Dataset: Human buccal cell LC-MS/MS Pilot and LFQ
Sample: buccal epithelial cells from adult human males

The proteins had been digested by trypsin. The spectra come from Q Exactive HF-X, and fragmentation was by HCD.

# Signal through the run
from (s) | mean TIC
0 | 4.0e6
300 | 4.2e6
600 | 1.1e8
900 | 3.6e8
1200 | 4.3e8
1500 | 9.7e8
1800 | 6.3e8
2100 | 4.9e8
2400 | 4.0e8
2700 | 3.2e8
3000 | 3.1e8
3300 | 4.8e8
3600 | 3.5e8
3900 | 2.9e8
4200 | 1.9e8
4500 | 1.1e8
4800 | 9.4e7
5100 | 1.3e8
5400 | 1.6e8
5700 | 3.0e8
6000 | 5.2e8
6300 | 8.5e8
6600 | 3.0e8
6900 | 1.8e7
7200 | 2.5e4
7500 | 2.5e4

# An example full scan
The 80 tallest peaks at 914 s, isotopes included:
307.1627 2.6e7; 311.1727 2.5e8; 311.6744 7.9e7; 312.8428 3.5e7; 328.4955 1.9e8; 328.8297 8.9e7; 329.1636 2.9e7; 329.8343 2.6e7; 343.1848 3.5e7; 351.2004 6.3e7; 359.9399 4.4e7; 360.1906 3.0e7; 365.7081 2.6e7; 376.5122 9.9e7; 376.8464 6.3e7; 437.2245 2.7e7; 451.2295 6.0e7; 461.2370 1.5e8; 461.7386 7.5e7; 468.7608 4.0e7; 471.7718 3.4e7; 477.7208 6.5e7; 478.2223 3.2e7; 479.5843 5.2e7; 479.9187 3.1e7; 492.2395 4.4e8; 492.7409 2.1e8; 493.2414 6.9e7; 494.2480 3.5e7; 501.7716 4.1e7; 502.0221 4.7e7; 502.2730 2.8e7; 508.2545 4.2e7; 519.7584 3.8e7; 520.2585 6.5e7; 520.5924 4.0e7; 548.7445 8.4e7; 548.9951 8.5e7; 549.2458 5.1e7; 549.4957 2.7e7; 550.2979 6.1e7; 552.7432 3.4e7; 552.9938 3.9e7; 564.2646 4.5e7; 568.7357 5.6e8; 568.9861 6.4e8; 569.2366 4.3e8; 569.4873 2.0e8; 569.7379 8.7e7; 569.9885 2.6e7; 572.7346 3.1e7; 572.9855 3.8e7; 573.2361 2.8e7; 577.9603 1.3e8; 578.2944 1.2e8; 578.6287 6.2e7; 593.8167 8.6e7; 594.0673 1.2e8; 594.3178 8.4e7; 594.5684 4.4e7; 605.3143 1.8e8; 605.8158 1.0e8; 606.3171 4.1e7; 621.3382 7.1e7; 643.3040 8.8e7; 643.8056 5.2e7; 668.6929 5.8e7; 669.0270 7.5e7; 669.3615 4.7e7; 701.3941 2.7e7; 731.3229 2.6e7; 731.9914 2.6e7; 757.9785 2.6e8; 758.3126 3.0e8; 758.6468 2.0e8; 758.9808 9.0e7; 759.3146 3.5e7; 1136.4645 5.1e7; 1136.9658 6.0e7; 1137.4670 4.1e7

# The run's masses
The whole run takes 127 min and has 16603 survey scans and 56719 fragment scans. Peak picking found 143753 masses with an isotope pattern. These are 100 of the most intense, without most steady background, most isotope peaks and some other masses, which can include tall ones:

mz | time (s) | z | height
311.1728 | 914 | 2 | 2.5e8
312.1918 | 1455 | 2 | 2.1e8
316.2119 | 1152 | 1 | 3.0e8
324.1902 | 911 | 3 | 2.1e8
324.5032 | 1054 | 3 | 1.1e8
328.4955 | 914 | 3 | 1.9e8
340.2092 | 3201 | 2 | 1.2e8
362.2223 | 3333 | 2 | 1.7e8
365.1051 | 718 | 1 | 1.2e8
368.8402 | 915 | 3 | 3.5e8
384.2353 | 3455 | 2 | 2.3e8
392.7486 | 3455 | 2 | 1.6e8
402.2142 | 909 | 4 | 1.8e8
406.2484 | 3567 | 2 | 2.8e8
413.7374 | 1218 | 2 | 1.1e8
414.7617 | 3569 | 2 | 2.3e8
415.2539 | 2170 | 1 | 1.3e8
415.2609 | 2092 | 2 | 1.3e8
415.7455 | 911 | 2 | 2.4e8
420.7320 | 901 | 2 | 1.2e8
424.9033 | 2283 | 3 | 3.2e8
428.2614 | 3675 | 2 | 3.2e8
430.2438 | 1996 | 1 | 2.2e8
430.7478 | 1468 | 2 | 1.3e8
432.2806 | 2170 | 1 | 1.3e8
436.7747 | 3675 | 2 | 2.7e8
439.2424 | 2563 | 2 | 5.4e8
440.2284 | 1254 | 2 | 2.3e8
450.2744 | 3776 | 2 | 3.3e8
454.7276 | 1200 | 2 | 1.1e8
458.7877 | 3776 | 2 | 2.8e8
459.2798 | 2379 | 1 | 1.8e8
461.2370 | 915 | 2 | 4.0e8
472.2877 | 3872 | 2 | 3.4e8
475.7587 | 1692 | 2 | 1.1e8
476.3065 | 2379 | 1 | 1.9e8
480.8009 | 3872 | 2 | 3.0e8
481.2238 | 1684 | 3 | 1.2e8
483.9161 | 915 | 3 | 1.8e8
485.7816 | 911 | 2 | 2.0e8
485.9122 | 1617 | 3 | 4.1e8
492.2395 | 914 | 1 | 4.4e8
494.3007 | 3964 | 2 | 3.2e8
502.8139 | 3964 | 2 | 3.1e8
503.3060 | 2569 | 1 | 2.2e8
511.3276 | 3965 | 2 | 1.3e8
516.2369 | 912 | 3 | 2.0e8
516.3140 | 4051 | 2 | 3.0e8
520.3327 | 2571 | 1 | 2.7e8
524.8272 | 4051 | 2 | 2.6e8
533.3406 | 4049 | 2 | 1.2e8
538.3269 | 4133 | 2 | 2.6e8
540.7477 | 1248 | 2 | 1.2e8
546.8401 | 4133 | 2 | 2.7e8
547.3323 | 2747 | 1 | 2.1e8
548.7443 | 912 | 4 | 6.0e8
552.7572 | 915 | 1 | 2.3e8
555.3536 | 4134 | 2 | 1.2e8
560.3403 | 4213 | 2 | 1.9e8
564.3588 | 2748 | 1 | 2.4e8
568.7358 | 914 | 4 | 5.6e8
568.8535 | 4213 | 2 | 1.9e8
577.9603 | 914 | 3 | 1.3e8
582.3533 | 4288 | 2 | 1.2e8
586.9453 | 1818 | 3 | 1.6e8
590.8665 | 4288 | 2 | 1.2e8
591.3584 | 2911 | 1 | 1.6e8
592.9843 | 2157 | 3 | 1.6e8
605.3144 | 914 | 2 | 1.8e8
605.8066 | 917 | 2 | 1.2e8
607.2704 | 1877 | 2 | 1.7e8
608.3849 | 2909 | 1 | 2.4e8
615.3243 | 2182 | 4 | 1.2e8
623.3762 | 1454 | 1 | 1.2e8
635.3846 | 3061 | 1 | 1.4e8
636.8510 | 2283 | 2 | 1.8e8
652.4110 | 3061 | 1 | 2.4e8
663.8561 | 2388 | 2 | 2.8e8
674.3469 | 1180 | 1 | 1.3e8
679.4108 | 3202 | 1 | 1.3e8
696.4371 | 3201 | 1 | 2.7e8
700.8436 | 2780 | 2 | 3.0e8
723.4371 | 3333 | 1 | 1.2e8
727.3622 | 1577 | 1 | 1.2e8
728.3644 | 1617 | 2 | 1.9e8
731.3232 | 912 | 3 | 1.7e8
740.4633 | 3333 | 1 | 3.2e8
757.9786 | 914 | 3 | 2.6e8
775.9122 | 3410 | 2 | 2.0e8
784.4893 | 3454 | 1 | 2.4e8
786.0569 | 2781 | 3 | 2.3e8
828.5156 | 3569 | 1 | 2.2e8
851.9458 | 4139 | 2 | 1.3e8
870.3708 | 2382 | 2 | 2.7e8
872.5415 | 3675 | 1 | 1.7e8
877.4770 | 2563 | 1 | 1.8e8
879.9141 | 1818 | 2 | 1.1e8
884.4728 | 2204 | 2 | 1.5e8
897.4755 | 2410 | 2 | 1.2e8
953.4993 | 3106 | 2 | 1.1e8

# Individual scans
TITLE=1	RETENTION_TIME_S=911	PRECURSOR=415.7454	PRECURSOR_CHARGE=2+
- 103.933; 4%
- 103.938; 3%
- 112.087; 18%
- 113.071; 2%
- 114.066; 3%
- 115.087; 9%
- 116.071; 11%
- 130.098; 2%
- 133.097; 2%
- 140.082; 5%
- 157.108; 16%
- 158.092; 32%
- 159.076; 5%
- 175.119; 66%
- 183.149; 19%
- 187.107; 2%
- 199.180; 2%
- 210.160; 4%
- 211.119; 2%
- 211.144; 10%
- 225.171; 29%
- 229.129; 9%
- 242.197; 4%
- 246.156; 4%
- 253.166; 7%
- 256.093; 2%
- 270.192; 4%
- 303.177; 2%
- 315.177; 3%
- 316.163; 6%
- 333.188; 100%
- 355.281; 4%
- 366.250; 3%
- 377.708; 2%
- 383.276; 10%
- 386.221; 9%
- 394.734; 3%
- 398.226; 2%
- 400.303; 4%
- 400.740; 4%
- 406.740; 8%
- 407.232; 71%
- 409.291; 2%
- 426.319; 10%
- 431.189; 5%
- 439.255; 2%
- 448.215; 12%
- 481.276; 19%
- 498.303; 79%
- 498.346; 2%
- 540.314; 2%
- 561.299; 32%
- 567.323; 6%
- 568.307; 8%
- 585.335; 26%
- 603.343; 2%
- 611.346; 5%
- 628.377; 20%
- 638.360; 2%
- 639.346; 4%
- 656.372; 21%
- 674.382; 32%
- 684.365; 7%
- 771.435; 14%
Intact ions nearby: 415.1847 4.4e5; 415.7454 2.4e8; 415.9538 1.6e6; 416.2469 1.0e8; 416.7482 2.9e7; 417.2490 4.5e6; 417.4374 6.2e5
Putative IDs:
* RIIDSAR (99%)
Marked peaks:
112.087 immonium R-17
157.108 y1-18
158.092 y1-17
159.076 SA internal
175.119 y1
229.129 y2-17
242.197 a2
246.156 y2
253.166 b2-17
270.192 b2
315.177 y3-18
316.163 y3-17
333.188 y3
355.281 a3
366.250 b3-17
383.276 b3
406.740 parent-18^2
407.232 parent-17^2
431.189 y4-17
448.215 y4
481.276 b4-17
498.303 b4
561.299 y5
567.323 b5-18
568.307 b5-17
585.335 b5
628.377 a6
638.360 b6-18
639.346 b6-17
656.372 b6
674.382 y6

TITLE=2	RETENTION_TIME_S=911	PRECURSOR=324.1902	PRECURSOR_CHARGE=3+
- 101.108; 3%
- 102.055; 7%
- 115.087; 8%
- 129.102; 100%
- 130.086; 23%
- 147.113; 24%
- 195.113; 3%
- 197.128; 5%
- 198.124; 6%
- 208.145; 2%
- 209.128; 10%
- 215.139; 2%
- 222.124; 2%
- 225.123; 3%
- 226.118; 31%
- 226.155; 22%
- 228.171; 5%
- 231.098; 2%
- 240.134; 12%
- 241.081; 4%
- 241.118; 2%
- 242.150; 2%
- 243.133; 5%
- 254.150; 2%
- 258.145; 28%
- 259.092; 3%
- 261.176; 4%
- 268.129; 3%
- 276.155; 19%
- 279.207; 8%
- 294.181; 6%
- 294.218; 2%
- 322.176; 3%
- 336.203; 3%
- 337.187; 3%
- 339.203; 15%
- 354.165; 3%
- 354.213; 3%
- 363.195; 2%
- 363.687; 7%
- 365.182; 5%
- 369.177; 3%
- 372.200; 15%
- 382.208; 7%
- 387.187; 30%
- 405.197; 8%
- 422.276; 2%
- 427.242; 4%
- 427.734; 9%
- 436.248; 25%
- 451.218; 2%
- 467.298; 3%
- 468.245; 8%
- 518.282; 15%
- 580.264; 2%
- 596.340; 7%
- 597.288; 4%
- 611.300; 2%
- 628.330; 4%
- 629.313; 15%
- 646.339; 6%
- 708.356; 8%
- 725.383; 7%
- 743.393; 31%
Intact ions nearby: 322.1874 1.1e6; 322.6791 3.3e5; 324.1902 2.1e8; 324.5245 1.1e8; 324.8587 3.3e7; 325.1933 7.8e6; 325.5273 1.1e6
Putative IDs:
* VKPQLEEK (99%)
Marked peaks:
101.108 immonium K
102.055 immonium E
129.102 y1-18
130.086 y1-17
147.113 y1
198.124 PQ-28 internal
215.139 LE-28 internal
225.123 LE-18 internal
226.118 PQ internal
226.155 KP internal
228.171 b2
231.098 EE-28 internal
241.081 EE-18 internal
242.150 QL internal
243.133 LE internal
258.145 y2-18
259.092 EE internal
276.155 y2
339.203 b6-18^2
354.213 KPQ internal
363.195 y6-18^2
363.687 y6-17^2
372.200 y6^2
387.187 y3-18
405.197 y3
427.242 y7-18^2
427.734 y7-17^2
436.248 y7^2
467.298 KPQL internal
468.245 PQLE internal
518.282 y4
597.288 PQLEE internal
628.330 y5-18
629.313 y5-17
646.339 y5
725.383 y6-18
743.393 y6

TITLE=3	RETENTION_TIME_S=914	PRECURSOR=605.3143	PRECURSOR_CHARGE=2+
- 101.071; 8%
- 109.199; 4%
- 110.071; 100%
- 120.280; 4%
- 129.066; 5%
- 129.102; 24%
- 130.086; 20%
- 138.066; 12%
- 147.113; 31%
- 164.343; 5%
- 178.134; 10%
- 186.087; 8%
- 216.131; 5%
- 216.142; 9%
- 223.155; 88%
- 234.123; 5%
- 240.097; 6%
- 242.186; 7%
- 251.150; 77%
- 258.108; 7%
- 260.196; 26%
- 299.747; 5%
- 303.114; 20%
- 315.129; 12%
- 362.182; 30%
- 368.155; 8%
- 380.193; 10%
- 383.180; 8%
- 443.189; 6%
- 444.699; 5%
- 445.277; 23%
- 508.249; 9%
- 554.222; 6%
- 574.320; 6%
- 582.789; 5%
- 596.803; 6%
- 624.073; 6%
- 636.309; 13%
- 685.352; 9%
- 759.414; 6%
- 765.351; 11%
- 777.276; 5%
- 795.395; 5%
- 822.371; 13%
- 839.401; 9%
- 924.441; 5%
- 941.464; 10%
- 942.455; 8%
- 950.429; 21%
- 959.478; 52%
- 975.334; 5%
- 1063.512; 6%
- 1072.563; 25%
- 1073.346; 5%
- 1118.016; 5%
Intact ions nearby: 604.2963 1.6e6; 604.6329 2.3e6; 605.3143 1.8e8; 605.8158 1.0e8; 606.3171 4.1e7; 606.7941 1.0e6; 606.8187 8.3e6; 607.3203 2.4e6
Putative IDs:
* HLEQQEGQLK (99%)
Marked peaks:
101.071 immonium Q
110.071 immonium H
129.102 y1-18
130.086 y1-17
147.113 y1
186.087 GQ internal
223.155 a2
240.097 EQ-18 internal
242.186 y2-18
251.150 b2
258.108 EQ internal
260.196 y2
315.129 QEG internal
362.182 b3-18
380.193 b3
383.180 b6^2
443.189 QQEG internal
445.277 y4
508.249 b4
574.320 y5
596.803 parent-17^2
636.309 b5
685.352 y6-17
765.351 b6
822.371 b7
941.464 y8-18
942.455 y8-17
950.429 b8
959.478 y8
1063.512 b9
1072.563 y9

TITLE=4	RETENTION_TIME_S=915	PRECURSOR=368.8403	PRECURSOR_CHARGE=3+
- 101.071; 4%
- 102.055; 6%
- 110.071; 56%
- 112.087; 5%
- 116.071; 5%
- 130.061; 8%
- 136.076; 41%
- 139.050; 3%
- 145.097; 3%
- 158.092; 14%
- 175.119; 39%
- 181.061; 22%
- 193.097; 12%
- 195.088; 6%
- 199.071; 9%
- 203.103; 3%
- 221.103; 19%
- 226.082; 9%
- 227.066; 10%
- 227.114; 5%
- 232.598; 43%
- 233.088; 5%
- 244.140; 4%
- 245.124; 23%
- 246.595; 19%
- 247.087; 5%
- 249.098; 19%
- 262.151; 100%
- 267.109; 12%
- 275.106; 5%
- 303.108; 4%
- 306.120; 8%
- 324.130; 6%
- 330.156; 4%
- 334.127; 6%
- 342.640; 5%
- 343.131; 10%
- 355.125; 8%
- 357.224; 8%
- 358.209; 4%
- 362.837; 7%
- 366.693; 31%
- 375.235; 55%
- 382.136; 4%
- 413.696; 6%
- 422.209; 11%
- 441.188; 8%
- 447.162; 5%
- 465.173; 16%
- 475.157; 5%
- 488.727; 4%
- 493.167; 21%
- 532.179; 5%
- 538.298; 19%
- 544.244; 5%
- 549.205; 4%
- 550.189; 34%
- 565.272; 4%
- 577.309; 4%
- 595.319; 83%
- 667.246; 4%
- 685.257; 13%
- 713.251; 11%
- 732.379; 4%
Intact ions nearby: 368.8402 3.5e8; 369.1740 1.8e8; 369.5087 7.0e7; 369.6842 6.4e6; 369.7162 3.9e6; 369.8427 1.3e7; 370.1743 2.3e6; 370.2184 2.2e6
Putative IDs:
* QDEHGYISR (99%)
Marked peaks:
101.071 a1
102.055 immonium E
110.071 immonium H
112.087 immonium R-17
136.076 immonium Y
158.092 y1-17
175.119 y1
195.088 HG internal
226.082 b2-18
227.066 b2-17
244.140 y2-18
245.124 y2-17
246.595 b4-18^2
247.087 b4-17^2
249.098 EH-18 internal
262.151 y2
267.109 EH internal
275.106 b5-18^2
306.120 EHG-18 internal
324.130 EHG internal
355.125 b3-18
357.224 y3-18
358.209 y3-17
362.837 parent-18^3
366.693 y6^2
375.235 y3
382.136 DEH internal
422.209 y7-18^2
488.727 y8^2
493.167 b4-17
538.298 y4
549.205 b5-18
550.189 b5-17
577.309 y5-18
595.319 y5
713.251 b6-17
732.379 y6

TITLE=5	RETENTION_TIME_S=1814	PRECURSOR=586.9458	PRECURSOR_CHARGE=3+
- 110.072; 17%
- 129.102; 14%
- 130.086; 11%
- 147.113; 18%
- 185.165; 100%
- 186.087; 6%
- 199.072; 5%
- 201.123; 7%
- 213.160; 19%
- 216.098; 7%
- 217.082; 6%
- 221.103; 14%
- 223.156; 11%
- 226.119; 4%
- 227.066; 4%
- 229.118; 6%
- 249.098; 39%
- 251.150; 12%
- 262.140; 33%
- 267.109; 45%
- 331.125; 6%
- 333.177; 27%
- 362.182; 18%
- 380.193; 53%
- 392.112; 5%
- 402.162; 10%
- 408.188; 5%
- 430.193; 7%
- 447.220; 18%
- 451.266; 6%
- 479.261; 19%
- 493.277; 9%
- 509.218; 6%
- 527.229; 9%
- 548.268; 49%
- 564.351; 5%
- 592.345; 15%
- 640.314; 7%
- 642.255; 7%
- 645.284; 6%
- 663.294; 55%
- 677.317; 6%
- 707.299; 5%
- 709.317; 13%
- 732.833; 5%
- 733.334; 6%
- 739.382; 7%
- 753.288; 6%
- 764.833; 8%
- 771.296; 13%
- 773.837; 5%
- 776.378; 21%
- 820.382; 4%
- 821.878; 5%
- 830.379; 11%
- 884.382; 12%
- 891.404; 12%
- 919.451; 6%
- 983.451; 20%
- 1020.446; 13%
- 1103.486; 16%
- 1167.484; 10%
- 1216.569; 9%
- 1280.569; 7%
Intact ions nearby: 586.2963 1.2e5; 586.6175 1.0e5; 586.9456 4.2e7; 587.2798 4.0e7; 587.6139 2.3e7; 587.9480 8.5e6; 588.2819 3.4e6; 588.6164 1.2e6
Putative IDs:
* VIEHIM[+15.9949]EDLDTNADK (99%)
Marked peaks:
110.072 immonium H
129.102 y1-18
130.086 y1-17
147.113 y1
185.165 a2
186.087 NA internal
199.072 DT-18 internal
201.123 DL-28 internal
213.160 b2
216.098 TN internal
217.082 DT internal
223.156 HI-28 internal
229.118 DL internal
249.098 EH-18 internal
251.150 HI internal
262.140 y2
267.109 EH internal
331.125 DTN internal
333.177 y3
362.182 IEH-18 internal
380.193 IEH internal
392.112 M[+15.9949]ED internal
402.162 DTNA internal
430.193 y4-17
447.220 y4
451.266 a4
479.261 b4
493.277 IEHI internal
527.229 EHIM[+15.9949] internal
548.268 y5
564.351 a5
592.345 b5
645.284 y6-18
663.294 y6
677.317 y12-64^2
709.317 y12^2
739.382 b6
764.833 y13-18^2
773.837 y13^2
776.378 y7
830.379 y14^2
891.404 y8
919.451 b8-64
983.451 b8
1020.446 y9
1103.486 y10-64
1167.484 y10
1216.569 y11-64
1280.569 y11

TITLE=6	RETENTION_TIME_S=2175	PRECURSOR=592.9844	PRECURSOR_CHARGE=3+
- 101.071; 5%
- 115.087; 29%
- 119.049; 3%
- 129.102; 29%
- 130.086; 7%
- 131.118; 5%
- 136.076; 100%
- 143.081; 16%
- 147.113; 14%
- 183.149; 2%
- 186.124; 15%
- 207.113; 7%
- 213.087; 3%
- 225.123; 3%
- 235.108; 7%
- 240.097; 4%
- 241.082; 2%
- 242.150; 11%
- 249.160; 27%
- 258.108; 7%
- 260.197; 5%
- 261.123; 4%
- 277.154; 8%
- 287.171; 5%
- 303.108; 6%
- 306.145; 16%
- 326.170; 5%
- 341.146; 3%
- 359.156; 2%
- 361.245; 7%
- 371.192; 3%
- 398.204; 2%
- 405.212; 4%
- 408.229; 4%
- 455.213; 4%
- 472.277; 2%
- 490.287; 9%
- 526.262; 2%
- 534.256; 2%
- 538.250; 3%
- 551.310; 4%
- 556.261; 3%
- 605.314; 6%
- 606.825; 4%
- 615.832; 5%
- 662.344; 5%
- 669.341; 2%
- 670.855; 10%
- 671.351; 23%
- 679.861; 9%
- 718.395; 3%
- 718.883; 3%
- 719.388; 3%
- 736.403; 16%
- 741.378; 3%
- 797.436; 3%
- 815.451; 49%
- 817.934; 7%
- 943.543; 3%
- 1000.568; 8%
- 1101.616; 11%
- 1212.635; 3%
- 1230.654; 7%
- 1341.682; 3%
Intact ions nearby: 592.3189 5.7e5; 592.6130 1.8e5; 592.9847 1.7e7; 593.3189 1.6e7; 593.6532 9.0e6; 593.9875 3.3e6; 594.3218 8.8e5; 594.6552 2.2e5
Putative IDs:
* AAYLQETGKPLDETLK (99%)
Marked peaks:
101.071 immonium Q
115.087 a2
129.102 y1-18
130.086 y1-17
136.076 immonium Y
143.081 b2
147.113 y1
186.124 GK internal
207.113 AY-28 internal
235.108 AY internal
240.097 QE-18 internal
242.150 LQ internal
249.160 YL-28 internal
258.108 QE internal
260.197 y2
277.154 YL internal
287.171 TGK internal
306.145 b3
326.170 PLD internal
341.146 QET-18 internal
359.156 QET internal
361.245 y3
371.192 LQE internal
405.212 YLQ internal
408.229 y7^2
455.213 PLDE internal
472.277 y8^2
490.287 y4
534.256 YLQE internal
551.310 y10^2
556.261 PLDET internal
605.314 y5
606.825 y11-18^2
615.832 y11^2
669.341 PLDETL internal
670.855 y12-18^2
671.351 y12-17^2
679.861 y12^2
718.395 y6
736.403 y13^2
797.436 y7-18
815.451 y7
817.934 y14^2
943.543 y8
1000.568 y9
1101.616 y10
1230.654 y11
1341.682 y12-17

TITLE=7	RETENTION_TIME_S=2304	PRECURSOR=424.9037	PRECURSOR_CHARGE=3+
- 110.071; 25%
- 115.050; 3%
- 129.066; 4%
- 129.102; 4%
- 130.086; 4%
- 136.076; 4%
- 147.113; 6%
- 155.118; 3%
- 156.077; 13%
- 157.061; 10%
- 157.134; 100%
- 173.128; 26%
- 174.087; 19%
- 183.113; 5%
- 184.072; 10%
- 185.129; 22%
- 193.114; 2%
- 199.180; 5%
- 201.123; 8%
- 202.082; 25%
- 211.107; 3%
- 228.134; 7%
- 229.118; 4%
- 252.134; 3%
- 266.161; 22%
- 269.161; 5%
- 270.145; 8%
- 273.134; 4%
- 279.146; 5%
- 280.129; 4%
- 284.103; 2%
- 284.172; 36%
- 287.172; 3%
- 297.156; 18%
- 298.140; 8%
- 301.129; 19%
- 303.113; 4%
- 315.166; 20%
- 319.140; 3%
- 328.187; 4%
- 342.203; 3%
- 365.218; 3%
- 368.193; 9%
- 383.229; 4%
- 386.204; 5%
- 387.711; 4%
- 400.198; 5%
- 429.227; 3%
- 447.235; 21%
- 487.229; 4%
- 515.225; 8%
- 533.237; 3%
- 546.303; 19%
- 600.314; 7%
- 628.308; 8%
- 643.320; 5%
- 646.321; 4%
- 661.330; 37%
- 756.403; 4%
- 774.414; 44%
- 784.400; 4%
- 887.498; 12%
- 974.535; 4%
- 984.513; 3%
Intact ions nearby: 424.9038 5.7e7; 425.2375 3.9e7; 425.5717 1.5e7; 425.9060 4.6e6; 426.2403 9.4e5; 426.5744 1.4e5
Putative IDs:
* ALNSIIDVYHK (99%)
Marked peaks:
110.071 immonium H
129.102 y1-18
130.086 y1-17
136.076 immonium Y
147.113 y1
157.134 a2
173.128 SI-28 internal
174.087 NS-28 internal
183.113 SI-18 internal
184.072 NS-18 internal
185.129 b2
201.123 SI internal
202.082 NS internal
228.134 LN internal
229.118 ID internal
266.161 y2-18
273.134 YH-28 internal
284.172 y2
297.156 LNS-18 internal
301.129 YH internal
315.166 LNS internal
328.187 IDV internal
342.203 IID internal
368.193 b4-18
386.204 b4
387.711 y6^2
400.198 VYH internal
429.227 y3-18
447.235 y3
515.225 DVYH internal
546.303 y4
643.320 y5-18
661.330 y5
756.403 y6-18
774.414 y6
887.498 y7
974.535 y8

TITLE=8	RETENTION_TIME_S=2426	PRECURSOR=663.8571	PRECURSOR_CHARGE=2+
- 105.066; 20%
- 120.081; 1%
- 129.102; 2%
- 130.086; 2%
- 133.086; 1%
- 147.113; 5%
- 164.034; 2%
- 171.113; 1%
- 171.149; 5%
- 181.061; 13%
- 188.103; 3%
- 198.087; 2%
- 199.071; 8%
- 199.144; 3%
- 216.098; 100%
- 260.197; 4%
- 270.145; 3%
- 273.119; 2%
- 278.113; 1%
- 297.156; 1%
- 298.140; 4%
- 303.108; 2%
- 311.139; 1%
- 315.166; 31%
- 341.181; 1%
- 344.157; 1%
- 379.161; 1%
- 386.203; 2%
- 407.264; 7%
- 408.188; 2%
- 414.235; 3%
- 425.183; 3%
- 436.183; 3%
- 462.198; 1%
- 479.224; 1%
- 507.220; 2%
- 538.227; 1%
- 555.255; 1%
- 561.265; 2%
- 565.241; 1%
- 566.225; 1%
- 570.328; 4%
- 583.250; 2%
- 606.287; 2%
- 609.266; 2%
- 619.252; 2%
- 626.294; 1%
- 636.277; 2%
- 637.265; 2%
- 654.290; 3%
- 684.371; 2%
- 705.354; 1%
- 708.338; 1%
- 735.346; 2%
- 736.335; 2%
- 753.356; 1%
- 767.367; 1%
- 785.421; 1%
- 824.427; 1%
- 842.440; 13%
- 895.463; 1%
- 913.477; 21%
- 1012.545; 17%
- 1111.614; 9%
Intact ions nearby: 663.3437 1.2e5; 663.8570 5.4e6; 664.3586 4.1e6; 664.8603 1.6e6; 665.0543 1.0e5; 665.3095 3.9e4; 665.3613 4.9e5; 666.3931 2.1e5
Putative IDs:
* SQVVAGTNYFIK (99%)
Marked peaks:
120.081 immonium F
129.102 y1-18
130.086 y1-17
147.113 y1
171.113 VA internal
171.149 VV-28 internal
188.103 a2
198.087 b2-18
199.071 b2-17
199.144 VV internal
216.098 b2
260.197 y2
273.119 GTN internal
278.113 NY internal
297.156 b3-18
298.140 b3-17
311.139 YF internal
315.166 b3
344.157 AGTN internal
379.161 TNY internal
407.264 y3
414.235 b4
425.183 NYF internal
436.183 GTNY internal
570.328 y4
684.371 y5
785.421 y6
824.427 y7-18
842.440 y7
895.463 y8-18
913.477 y8
1012.545 y9
1111.614 y10

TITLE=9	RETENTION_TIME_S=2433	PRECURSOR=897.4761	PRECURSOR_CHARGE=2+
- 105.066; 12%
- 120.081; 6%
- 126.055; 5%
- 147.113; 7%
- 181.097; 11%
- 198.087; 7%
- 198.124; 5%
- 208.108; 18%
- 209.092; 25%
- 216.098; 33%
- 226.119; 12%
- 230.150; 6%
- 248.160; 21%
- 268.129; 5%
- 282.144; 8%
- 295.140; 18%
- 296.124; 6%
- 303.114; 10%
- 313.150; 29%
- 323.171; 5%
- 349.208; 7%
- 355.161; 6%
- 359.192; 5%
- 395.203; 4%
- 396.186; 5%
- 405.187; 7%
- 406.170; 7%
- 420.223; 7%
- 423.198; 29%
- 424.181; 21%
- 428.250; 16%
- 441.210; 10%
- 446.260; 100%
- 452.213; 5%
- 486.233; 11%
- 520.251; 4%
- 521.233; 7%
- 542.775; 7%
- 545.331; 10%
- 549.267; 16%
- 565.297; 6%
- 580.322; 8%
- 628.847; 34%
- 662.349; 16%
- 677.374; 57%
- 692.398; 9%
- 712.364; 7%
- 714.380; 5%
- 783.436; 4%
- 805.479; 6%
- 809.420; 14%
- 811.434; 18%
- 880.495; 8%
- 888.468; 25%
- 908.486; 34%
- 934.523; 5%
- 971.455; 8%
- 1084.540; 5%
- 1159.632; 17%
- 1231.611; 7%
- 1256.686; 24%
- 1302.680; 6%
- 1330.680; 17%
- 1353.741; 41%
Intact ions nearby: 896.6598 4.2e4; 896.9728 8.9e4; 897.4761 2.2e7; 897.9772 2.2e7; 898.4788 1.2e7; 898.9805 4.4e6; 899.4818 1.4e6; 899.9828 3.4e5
Putative IDs:
* QPSQPPPQEIFVPTTK (99%)
Marked peaks:
120.081 immonium F
147.113 y1
198.087 SQ-18 internal
198.124 a2
208.108 b2-18
209.092 b2-17
216.098 SQ internal
226.119 b2
230.150 y2-18
248.160 y2
295.140 b3-18
296.124 b3-17
313.150 b3
323.171 QPP internal
349.208 y3
355.161 PQE internal
420.223 QPPP internal
423.198 b4-18
424.181 b4-17
428.250 y4-18
441.210 b4
446.260 y4
452.213 PPQE internal
520.251 b5-18
521.233 b5-17
545.331 y5
549.267 PPPQE internal
565.297 PPQEI internal
580.322 y10^2
628.847 y11^2
662.349 PPPQEI internal
677.374 y12^2
692.398 y6
712.364 PPQEIF internal
714.380 PQEIFV internal
805.479 y7
888.468 parent-18^2
934.523 y8
971.455 b9-18
1084.540 b10-18
1159.632 y10
1231.611 b11-18
1256.686 y11
1330.680 b12-18
1353.741 y12

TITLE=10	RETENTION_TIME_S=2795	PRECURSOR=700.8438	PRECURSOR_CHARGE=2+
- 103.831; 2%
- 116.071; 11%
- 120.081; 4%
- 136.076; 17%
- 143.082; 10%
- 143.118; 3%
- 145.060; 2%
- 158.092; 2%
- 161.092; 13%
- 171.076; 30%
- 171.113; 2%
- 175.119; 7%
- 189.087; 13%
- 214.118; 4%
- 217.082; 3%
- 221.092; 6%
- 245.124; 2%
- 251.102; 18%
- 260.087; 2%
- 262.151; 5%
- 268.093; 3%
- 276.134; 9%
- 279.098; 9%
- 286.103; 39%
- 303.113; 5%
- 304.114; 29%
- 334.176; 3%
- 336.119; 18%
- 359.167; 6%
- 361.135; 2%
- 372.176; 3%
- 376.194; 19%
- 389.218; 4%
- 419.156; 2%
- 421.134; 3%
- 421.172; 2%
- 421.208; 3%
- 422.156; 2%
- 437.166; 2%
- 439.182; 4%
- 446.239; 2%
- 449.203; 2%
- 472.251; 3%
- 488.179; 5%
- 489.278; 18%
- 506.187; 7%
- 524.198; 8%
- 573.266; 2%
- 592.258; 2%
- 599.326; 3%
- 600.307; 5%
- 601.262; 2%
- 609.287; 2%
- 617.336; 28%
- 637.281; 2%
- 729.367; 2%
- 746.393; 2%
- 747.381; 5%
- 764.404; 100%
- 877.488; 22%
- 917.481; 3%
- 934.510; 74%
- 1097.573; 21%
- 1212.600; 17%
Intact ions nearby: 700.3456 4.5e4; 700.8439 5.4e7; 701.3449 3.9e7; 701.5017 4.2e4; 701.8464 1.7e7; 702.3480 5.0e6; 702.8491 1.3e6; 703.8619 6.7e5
Putative IDs:
* STDYGIFQINSR (99%)
Marked peaks:
120.081 immonium F
136.076 immonium Y
143.118 GI-28 internal
158.092 y1-17
161.092 a2
171.076 b2-18
171.113 GI internal
175.119 y1
189.087 b2
217.082 TD internal
221.092 YG internal
245.124 y2-17
251.102 DY-28 internal
262.151 y2
276.134 FQ internal
279.098 DY internal
286.103 b3-18
304.114 b3
334.176 YGI internal
336.119 DYG internal
359.167 y3-17
376.194 y3
389.218 IFQ internal
437.166 TDYG internal
446.239 GIFQ internal
449.203 DYGI internal
472.251 y4-17
489.278 y4
506.187 b5-18
524.198 b5
599.326 y5-18
600.307 y5-17
609.287 a6
617.336 y5
637.281 b6
746.393 y6-18
747.381 y6-17
764.404 y6
877.488 y7
917.481 y8-17
934.510 y8
1097.573 y9
1212.600 y10

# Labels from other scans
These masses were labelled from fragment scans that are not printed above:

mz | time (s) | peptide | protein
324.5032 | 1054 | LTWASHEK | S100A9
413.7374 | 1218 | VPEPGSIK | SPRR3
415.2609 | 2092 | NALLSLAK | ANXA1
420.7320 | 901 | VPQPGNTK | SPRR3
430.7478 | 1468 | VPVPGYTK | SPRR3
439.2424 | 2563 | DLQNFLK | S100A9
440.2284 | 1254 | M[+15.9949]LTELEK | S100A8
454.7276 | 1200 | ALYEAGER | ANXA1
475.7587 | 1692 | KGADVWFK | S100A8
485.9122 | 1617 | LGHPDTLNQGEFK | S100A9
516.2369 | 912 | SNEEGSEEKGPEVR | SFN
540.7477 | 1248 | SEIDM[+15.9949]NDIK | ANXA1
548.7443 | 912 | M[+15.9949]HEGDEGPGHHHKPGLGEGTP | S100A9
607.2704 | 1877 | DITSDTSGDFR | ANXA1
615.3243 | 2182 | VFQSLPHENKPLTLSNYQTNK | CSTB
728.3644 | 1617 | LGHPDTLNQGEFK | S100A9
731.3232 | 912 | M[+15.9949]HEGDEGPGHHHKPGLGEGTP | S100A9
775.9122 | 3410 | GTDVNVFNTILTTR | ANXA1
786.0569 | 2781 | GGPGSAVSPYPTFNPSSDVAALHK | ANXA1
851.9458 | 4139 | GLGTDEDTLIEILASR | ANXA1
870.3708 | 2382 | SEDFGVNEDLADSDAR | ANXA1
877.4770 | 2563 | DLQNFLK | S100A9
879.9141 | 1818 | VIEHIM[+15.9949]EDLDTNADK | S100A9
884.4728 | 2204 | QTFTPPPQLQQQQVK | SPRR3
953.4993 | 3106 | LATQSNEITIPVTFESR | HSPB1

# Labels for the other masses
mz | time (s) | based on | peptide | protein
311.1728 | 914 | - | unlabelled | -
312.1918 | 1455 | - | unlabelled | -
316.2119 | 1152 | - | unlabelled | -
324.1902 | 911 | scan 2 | VKPQLEEK | CSTA
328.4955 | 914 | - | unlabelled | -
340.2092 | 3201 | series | likely a PEG-type polymer or detergent, in a series 44.026 Da apart in neutral mass | -
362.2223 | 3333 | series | likely a PEG-type polymer or detergent, in a series 44.026 Da apart in neutral mass | -
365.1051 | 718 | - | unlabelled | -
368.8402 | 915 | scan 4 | QDEHGYISR | HSPB1
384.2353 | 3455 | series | likely a PEG-type polymer or detergent, in a series 44.026 Da apart in neutral mass | -
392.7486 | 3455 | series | likely a PEG-type polymer or detergent, in a series 44.026 Da apart in neutral mass | -
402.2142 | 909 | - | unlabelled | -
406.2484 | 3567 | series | likely a PEG-type polymer or detergent, in a series 44.026 Da apart in neutral mass | -
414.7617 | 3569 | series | likely a PEG-type polymer or detergent, in a series 44.026 Da apart in neutral mass | -
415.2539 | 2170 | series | likely a PEG-type polymer or detergent, in a series 44.026 Da apart in neutral mass | -
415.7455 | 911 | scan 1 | RIIDSAR | SFN
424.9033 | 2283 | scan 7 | ALNSIIDVYHK | S100A8
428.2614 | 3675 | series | likely a PEG-type polymer or detergent, in a series 44.026 Da apart in neutral mass | -
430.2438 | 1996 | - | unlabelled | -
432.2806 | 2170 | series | likely a PEG-type polymer or detergent, in a series 44.026 Da apart in neutral mass | -
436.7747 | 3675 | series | likely a PEG-type polymer or detergent, in a series 44.026 Da apart in neutral mass | -
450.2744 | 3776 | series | likely a PEG-type polymer or detergent, in a series 44.026 Da apart in neutral mass | -
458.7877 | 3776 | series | likely a PEG-type polymer or detergent, in a series 44.026 Da apart in neutral mass | -
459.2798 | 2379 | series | likely a PEG-type polymer or detergent, in a series 44.026 Da apart in neutral mass | -
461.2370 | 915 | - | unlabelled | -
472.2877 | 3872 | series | likely a PEG-type polymer or detergent, in a series 44.026 Da apart in neutral mass | -
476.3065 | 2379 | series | likely a PEG-type polymer or detergent, in a series 44.026 Da apart in neutral mass | -
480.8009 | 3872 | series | likely a PEG-type polymer or detergent, in a series 44.026 Da apart in neutral mass | -
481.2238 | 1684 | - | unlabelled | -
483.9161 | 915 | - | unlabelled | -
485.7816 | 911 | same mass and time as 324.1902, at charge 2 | VKPQLEEK | CSTA
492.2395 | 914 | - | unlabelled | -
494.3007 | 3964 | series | likely a PEG-type polymer or detergent, in a series 44.026 Da apart in neutral mass | -
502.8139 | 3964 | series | likely a PEG-type polymer or detergent, in a series 44.026 Da apart in neutral mass | -
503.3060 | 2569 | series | likely a PEG-type polymer or detergent, in a series 44.026 Da apart in neutral mass | -
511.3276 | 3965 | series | likely a PEG-type polymer or detergent, in a series 44.026 Da apart in neutral mass | -
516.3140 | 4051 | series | likely a PEG-type polymer or detergent, in a series 44.026 Da apart in neutral mass | -
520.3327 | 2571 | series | likely a PEG-type polymer or detergent, in a series 44.026 Da apart in neutral mass | -
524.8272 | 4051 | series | likely a PEG-type polymer or detergent, in a series 44.026 Da apart in neutral mass | -
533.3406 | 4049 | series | likely a PEG-type polymer or detergent, in a series 44.026 Da apart in neutral mass | -
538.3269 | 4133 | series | likely a PEG-type polymer or detergent, in a series 44.026 Da apart in neutral mass | -
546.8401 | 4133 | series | likely a PEG-type polymer or detergent, in a series 44.026 Da apart in neutral mass | -
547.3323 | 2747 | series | likely a PEG-type polymer or detergent, in a series 44.026 Da apart in neutral mass | -
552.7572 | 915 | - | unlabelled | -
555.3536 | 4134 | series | likely a PEG-type polymer or detergent, in a series 44.026 Da apart in neutral mass | -
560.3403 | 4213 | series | likely a PEG-type polymer or detergent, in a series 44.026 Da apart in neutral mass | -
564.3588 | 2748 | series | likely a PEG-type polymer or detergent, in a series 44.026 Da apart in neutral mass | -
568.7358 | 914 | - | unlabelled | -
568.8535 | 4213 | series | likely a PEG-type polymer or detergent, in a series 44.026 Da apart in neutral mass | -
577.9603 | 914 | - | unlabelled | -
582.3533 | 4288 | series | likely a PEG-type polymer or detergent, in a series 44.026 Da apart in neutral mass | -
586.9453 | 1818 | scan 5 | VIEHIM[+15.9949]EDLDTNADK | S100A9
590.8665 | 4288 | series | likely a PEG-type polymer or detergent, in a series 44.026 Da apart in neutral mass | -
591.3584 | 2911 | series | likely a PEG-type polymer or detergent, in a series 44.026 Da apart in neutral mass | -
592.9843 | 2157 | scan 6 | AAYLQETGKPLDETLK | ANXA1
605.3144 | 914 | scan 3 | HLEQQEGQLK | IVL
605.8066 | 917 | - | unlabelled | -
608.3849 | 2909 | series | likely a PEG-type polymer or detergent, in a series 44.026 Da apart in neutral mass | -
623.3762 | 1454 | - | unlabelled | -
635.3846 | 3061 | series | likely a PEG-type polymer or detergent, in a series 44.026 Da apart in neutral mass | -
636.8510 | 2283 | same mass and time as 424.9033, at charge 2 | ALNSIIDVYHK | S100A8
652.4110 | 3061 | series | likely a PEG-type polymer or detergent, in a series 44.026 Da apart in neutral mass | -
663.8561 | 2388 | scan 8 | SQVVAGTNYFIK | CSTB
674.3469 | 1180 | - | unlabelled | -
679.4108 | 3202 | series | likely a PEG-type polymer or detergent, in a series 44.026 Da apart in neutral mass | -
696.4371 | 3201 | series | likely a PEG-type polymer or detergent, in a series 44.026 Da apart in neutral mass | -
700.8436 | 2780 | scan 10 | STDYGIFQINSR | LYZ
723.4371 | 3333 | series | likely a PEG-type polymer or detergent, in a series 44.026 Da apart in neutral mass | -
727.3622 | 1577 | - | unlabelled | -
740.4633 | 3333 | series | likely a PEG-type polymer or detergent, in a series 44.026 Da apart in neutral mass | -
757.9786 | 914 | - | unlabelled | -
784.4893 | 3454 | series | likely a PEG-type polymer or detergent, in a series 44.026 Da apart in neutral mass | -
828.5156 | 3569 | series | likely a PEG-type polymer or detergent, in a series 44.026 Da apart in neutral mass | -
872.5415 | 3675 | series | likely a PEG-type polymer or detergent, in a series 44.026 Da apart in neutral mass | -
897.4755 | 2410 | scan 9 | QPSQPPPQEIFVPTTK | SPRR3

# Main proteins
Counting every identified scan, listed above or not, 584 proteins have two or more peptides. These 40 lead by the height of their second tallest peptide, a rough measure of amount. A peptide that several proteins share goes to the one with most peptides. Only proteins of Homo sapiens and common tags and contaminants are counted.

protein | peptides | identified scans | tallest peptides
Protein S100-A9 (S100A9, P06702) | 31 | 403 | 6.0e8 5.4e8 4.1e8
Annexin A1 (ANXA1, P04083) | 72 | 218 | 2.7e8 2.5e8 2.3e8
Protein S100-A8 (S100A8, P05109) | 15 | 101 | 3.2e8 2.3e8 1.1e8
Cystatin-B (CSTB, P04080) | 27 | 118 | 2.8e8 2.2e8 1.2e8
Lysozyme C (LYZ, P61626) | 10 | 36 | 3.0e8 2.1e8 1.1e8
14-3-3 protein sigma (SFN, P31947) | 26 | 58 | 2.4e8 2.0e8 6.4e7
Small proline-rich protein 3 (SPRR3, Q9UBC9) | 25 | 80 | 1.5e8 1.3e8 1.2e8
Heat shock protein beta-1 (HSPB1, P04792) | 37 | 117 | 3.5e8 1.1e8 1.1e8
Cystatin-A (CSTA, P01040) | 24 | 77 | 2.1e8 8.5e7 8.3e7
Thioredoxin (TXN, P10599) | 8 | 22 | 7.6e7 6.9e7 3.1e7
Protein S100-A16 (S100A16, Q96FQ6) | 8 | 17 | 8.8e7 6.5e7 1.3e7
Suprabasin (SBSN, Q6UWP8) | 29 | 38 | 8.9e7 5.2e7 3.5e7
Cornulin (CRNN, Q9UBG3) | 43 | 87 | 9.9e7 4.8e7 4.3e7
Albumin (ALB, P02768) | 44 | 97 | 1.1e8 4.7e7 3.8e7
Keratin, type II cytoskeletal 1 (KRT1, P04264), a common contaminant | 41 | 80 | 5.3e7 3.8e7 2.4e7
Trypsin (P00761, Sus scrofa), a common contaminant | 8 | 21 | 9.5e7 3.8e7 3.5e7
Calmodulin-like protein 3 (CALML3, P27482) | 11 | 24 | 3.7e7 3.5e7 3.4e7
Involucrin (IVL, P07476) | 30 | 67 | 1.8e8 3.4e7 1.6e7
Fatty acid-binding protein 5 (FABP5, Q01469) | 9 | 23 | 3.8e7 3.3e7 1.4e7
Prolactin-inducible protein (PIP, P12273) | 10 | 50 | 4.2e7 2.8e7 1.6e7
Galectin-7 (LGALS7, P47929) | 19 | 40 | 3.8e7 2.8e7 1.1e7
Protein S100-A6 (S100A6, P06703) | 6 | 11 | 3.7e7 2.8e7 1.7e7
Protein S100-A11 (S100A11, P31949) | 9 | 18 | 5.2e7 2.3e7 2.1e7
14-3-3 protein zeta/delta (YWHAZ, P63104) | 12 | 20 | 3.2e7 2.1e7 1.7e7
Calmodulin-1 (CALM1, P0DP23) | 6 | 10 | 2.1e7 2.0e7 2.0e7
Keratin, type I cytoskeletal 10 (KRT10, P13645), a common contaminant | 29 | 49 | 2.2e7 1.9e7 1.7e7
Actin, cytoplasmic 2 (ACTG1, P63261) (or a close relative) | 28 | 53 | 3.8e7 1.7e7 1.5e7
Thymosin beta-4 (TMSB4X, P62328) | 3 | 3 | 2.0e7 1.6e7 8.9e6
Histone H2A type 2-A (H2AC18, Q6FI13) (or a close relative) | 6 | 13 | 4.1e7 1.5e7 1.0e7
Histone H2B type 1-D (H2BC5, P58876) (or a close relative) | 5 | 10 | 1.8e7 1.4e7 1.3e7
Keratin, type I cytoskeletal 9 (KRT9, P35527), a common contaminant | 21 | 38 | 7.6e7 1.2e7 1.1e7
Acyl-CoA-binding protein (DBI, P07108) | 6 | 16 | 2.2e7 1.1e7 1.1e7
Protein S100-A14 (S100A14, Q9HCY8) | 9 | 14 | 1.2e7 1.1e7 9.3e6
Histone H4 (H4C1, P62805) | 9 | 16 | 2.6e7 1.0e7 8.9e6
Interleukin-1 receptor antagonist protein (IL1RN, P18510) | 10 | 18 | 1.2e7 9.6e6 9.2e6
Glutathione S-transferase P (GSTP1, P09211) | 15 | 28 | 1.0e7 9.2e6 9.2e6
Ubiquitin-ribosomal protein eL40 fusion protein (UBA52, P62987) (or a close relative) | 6 | 19 | 1.3e7 9.1e6 5.5e6
Annexin A2 (ANXA2, P07355) | 24 | 44 | 9.2e6 8.5e6 7.2e6
Mucin-7 (MUC7, Q8TAX7) | 5 | 18 | 8.9e6 8.1e6 1.9e6
Large ribosomal subunit protein P2 (RPLP2, P05387) | 10 | 13 | 1.0e7 7.7e6 4.2e6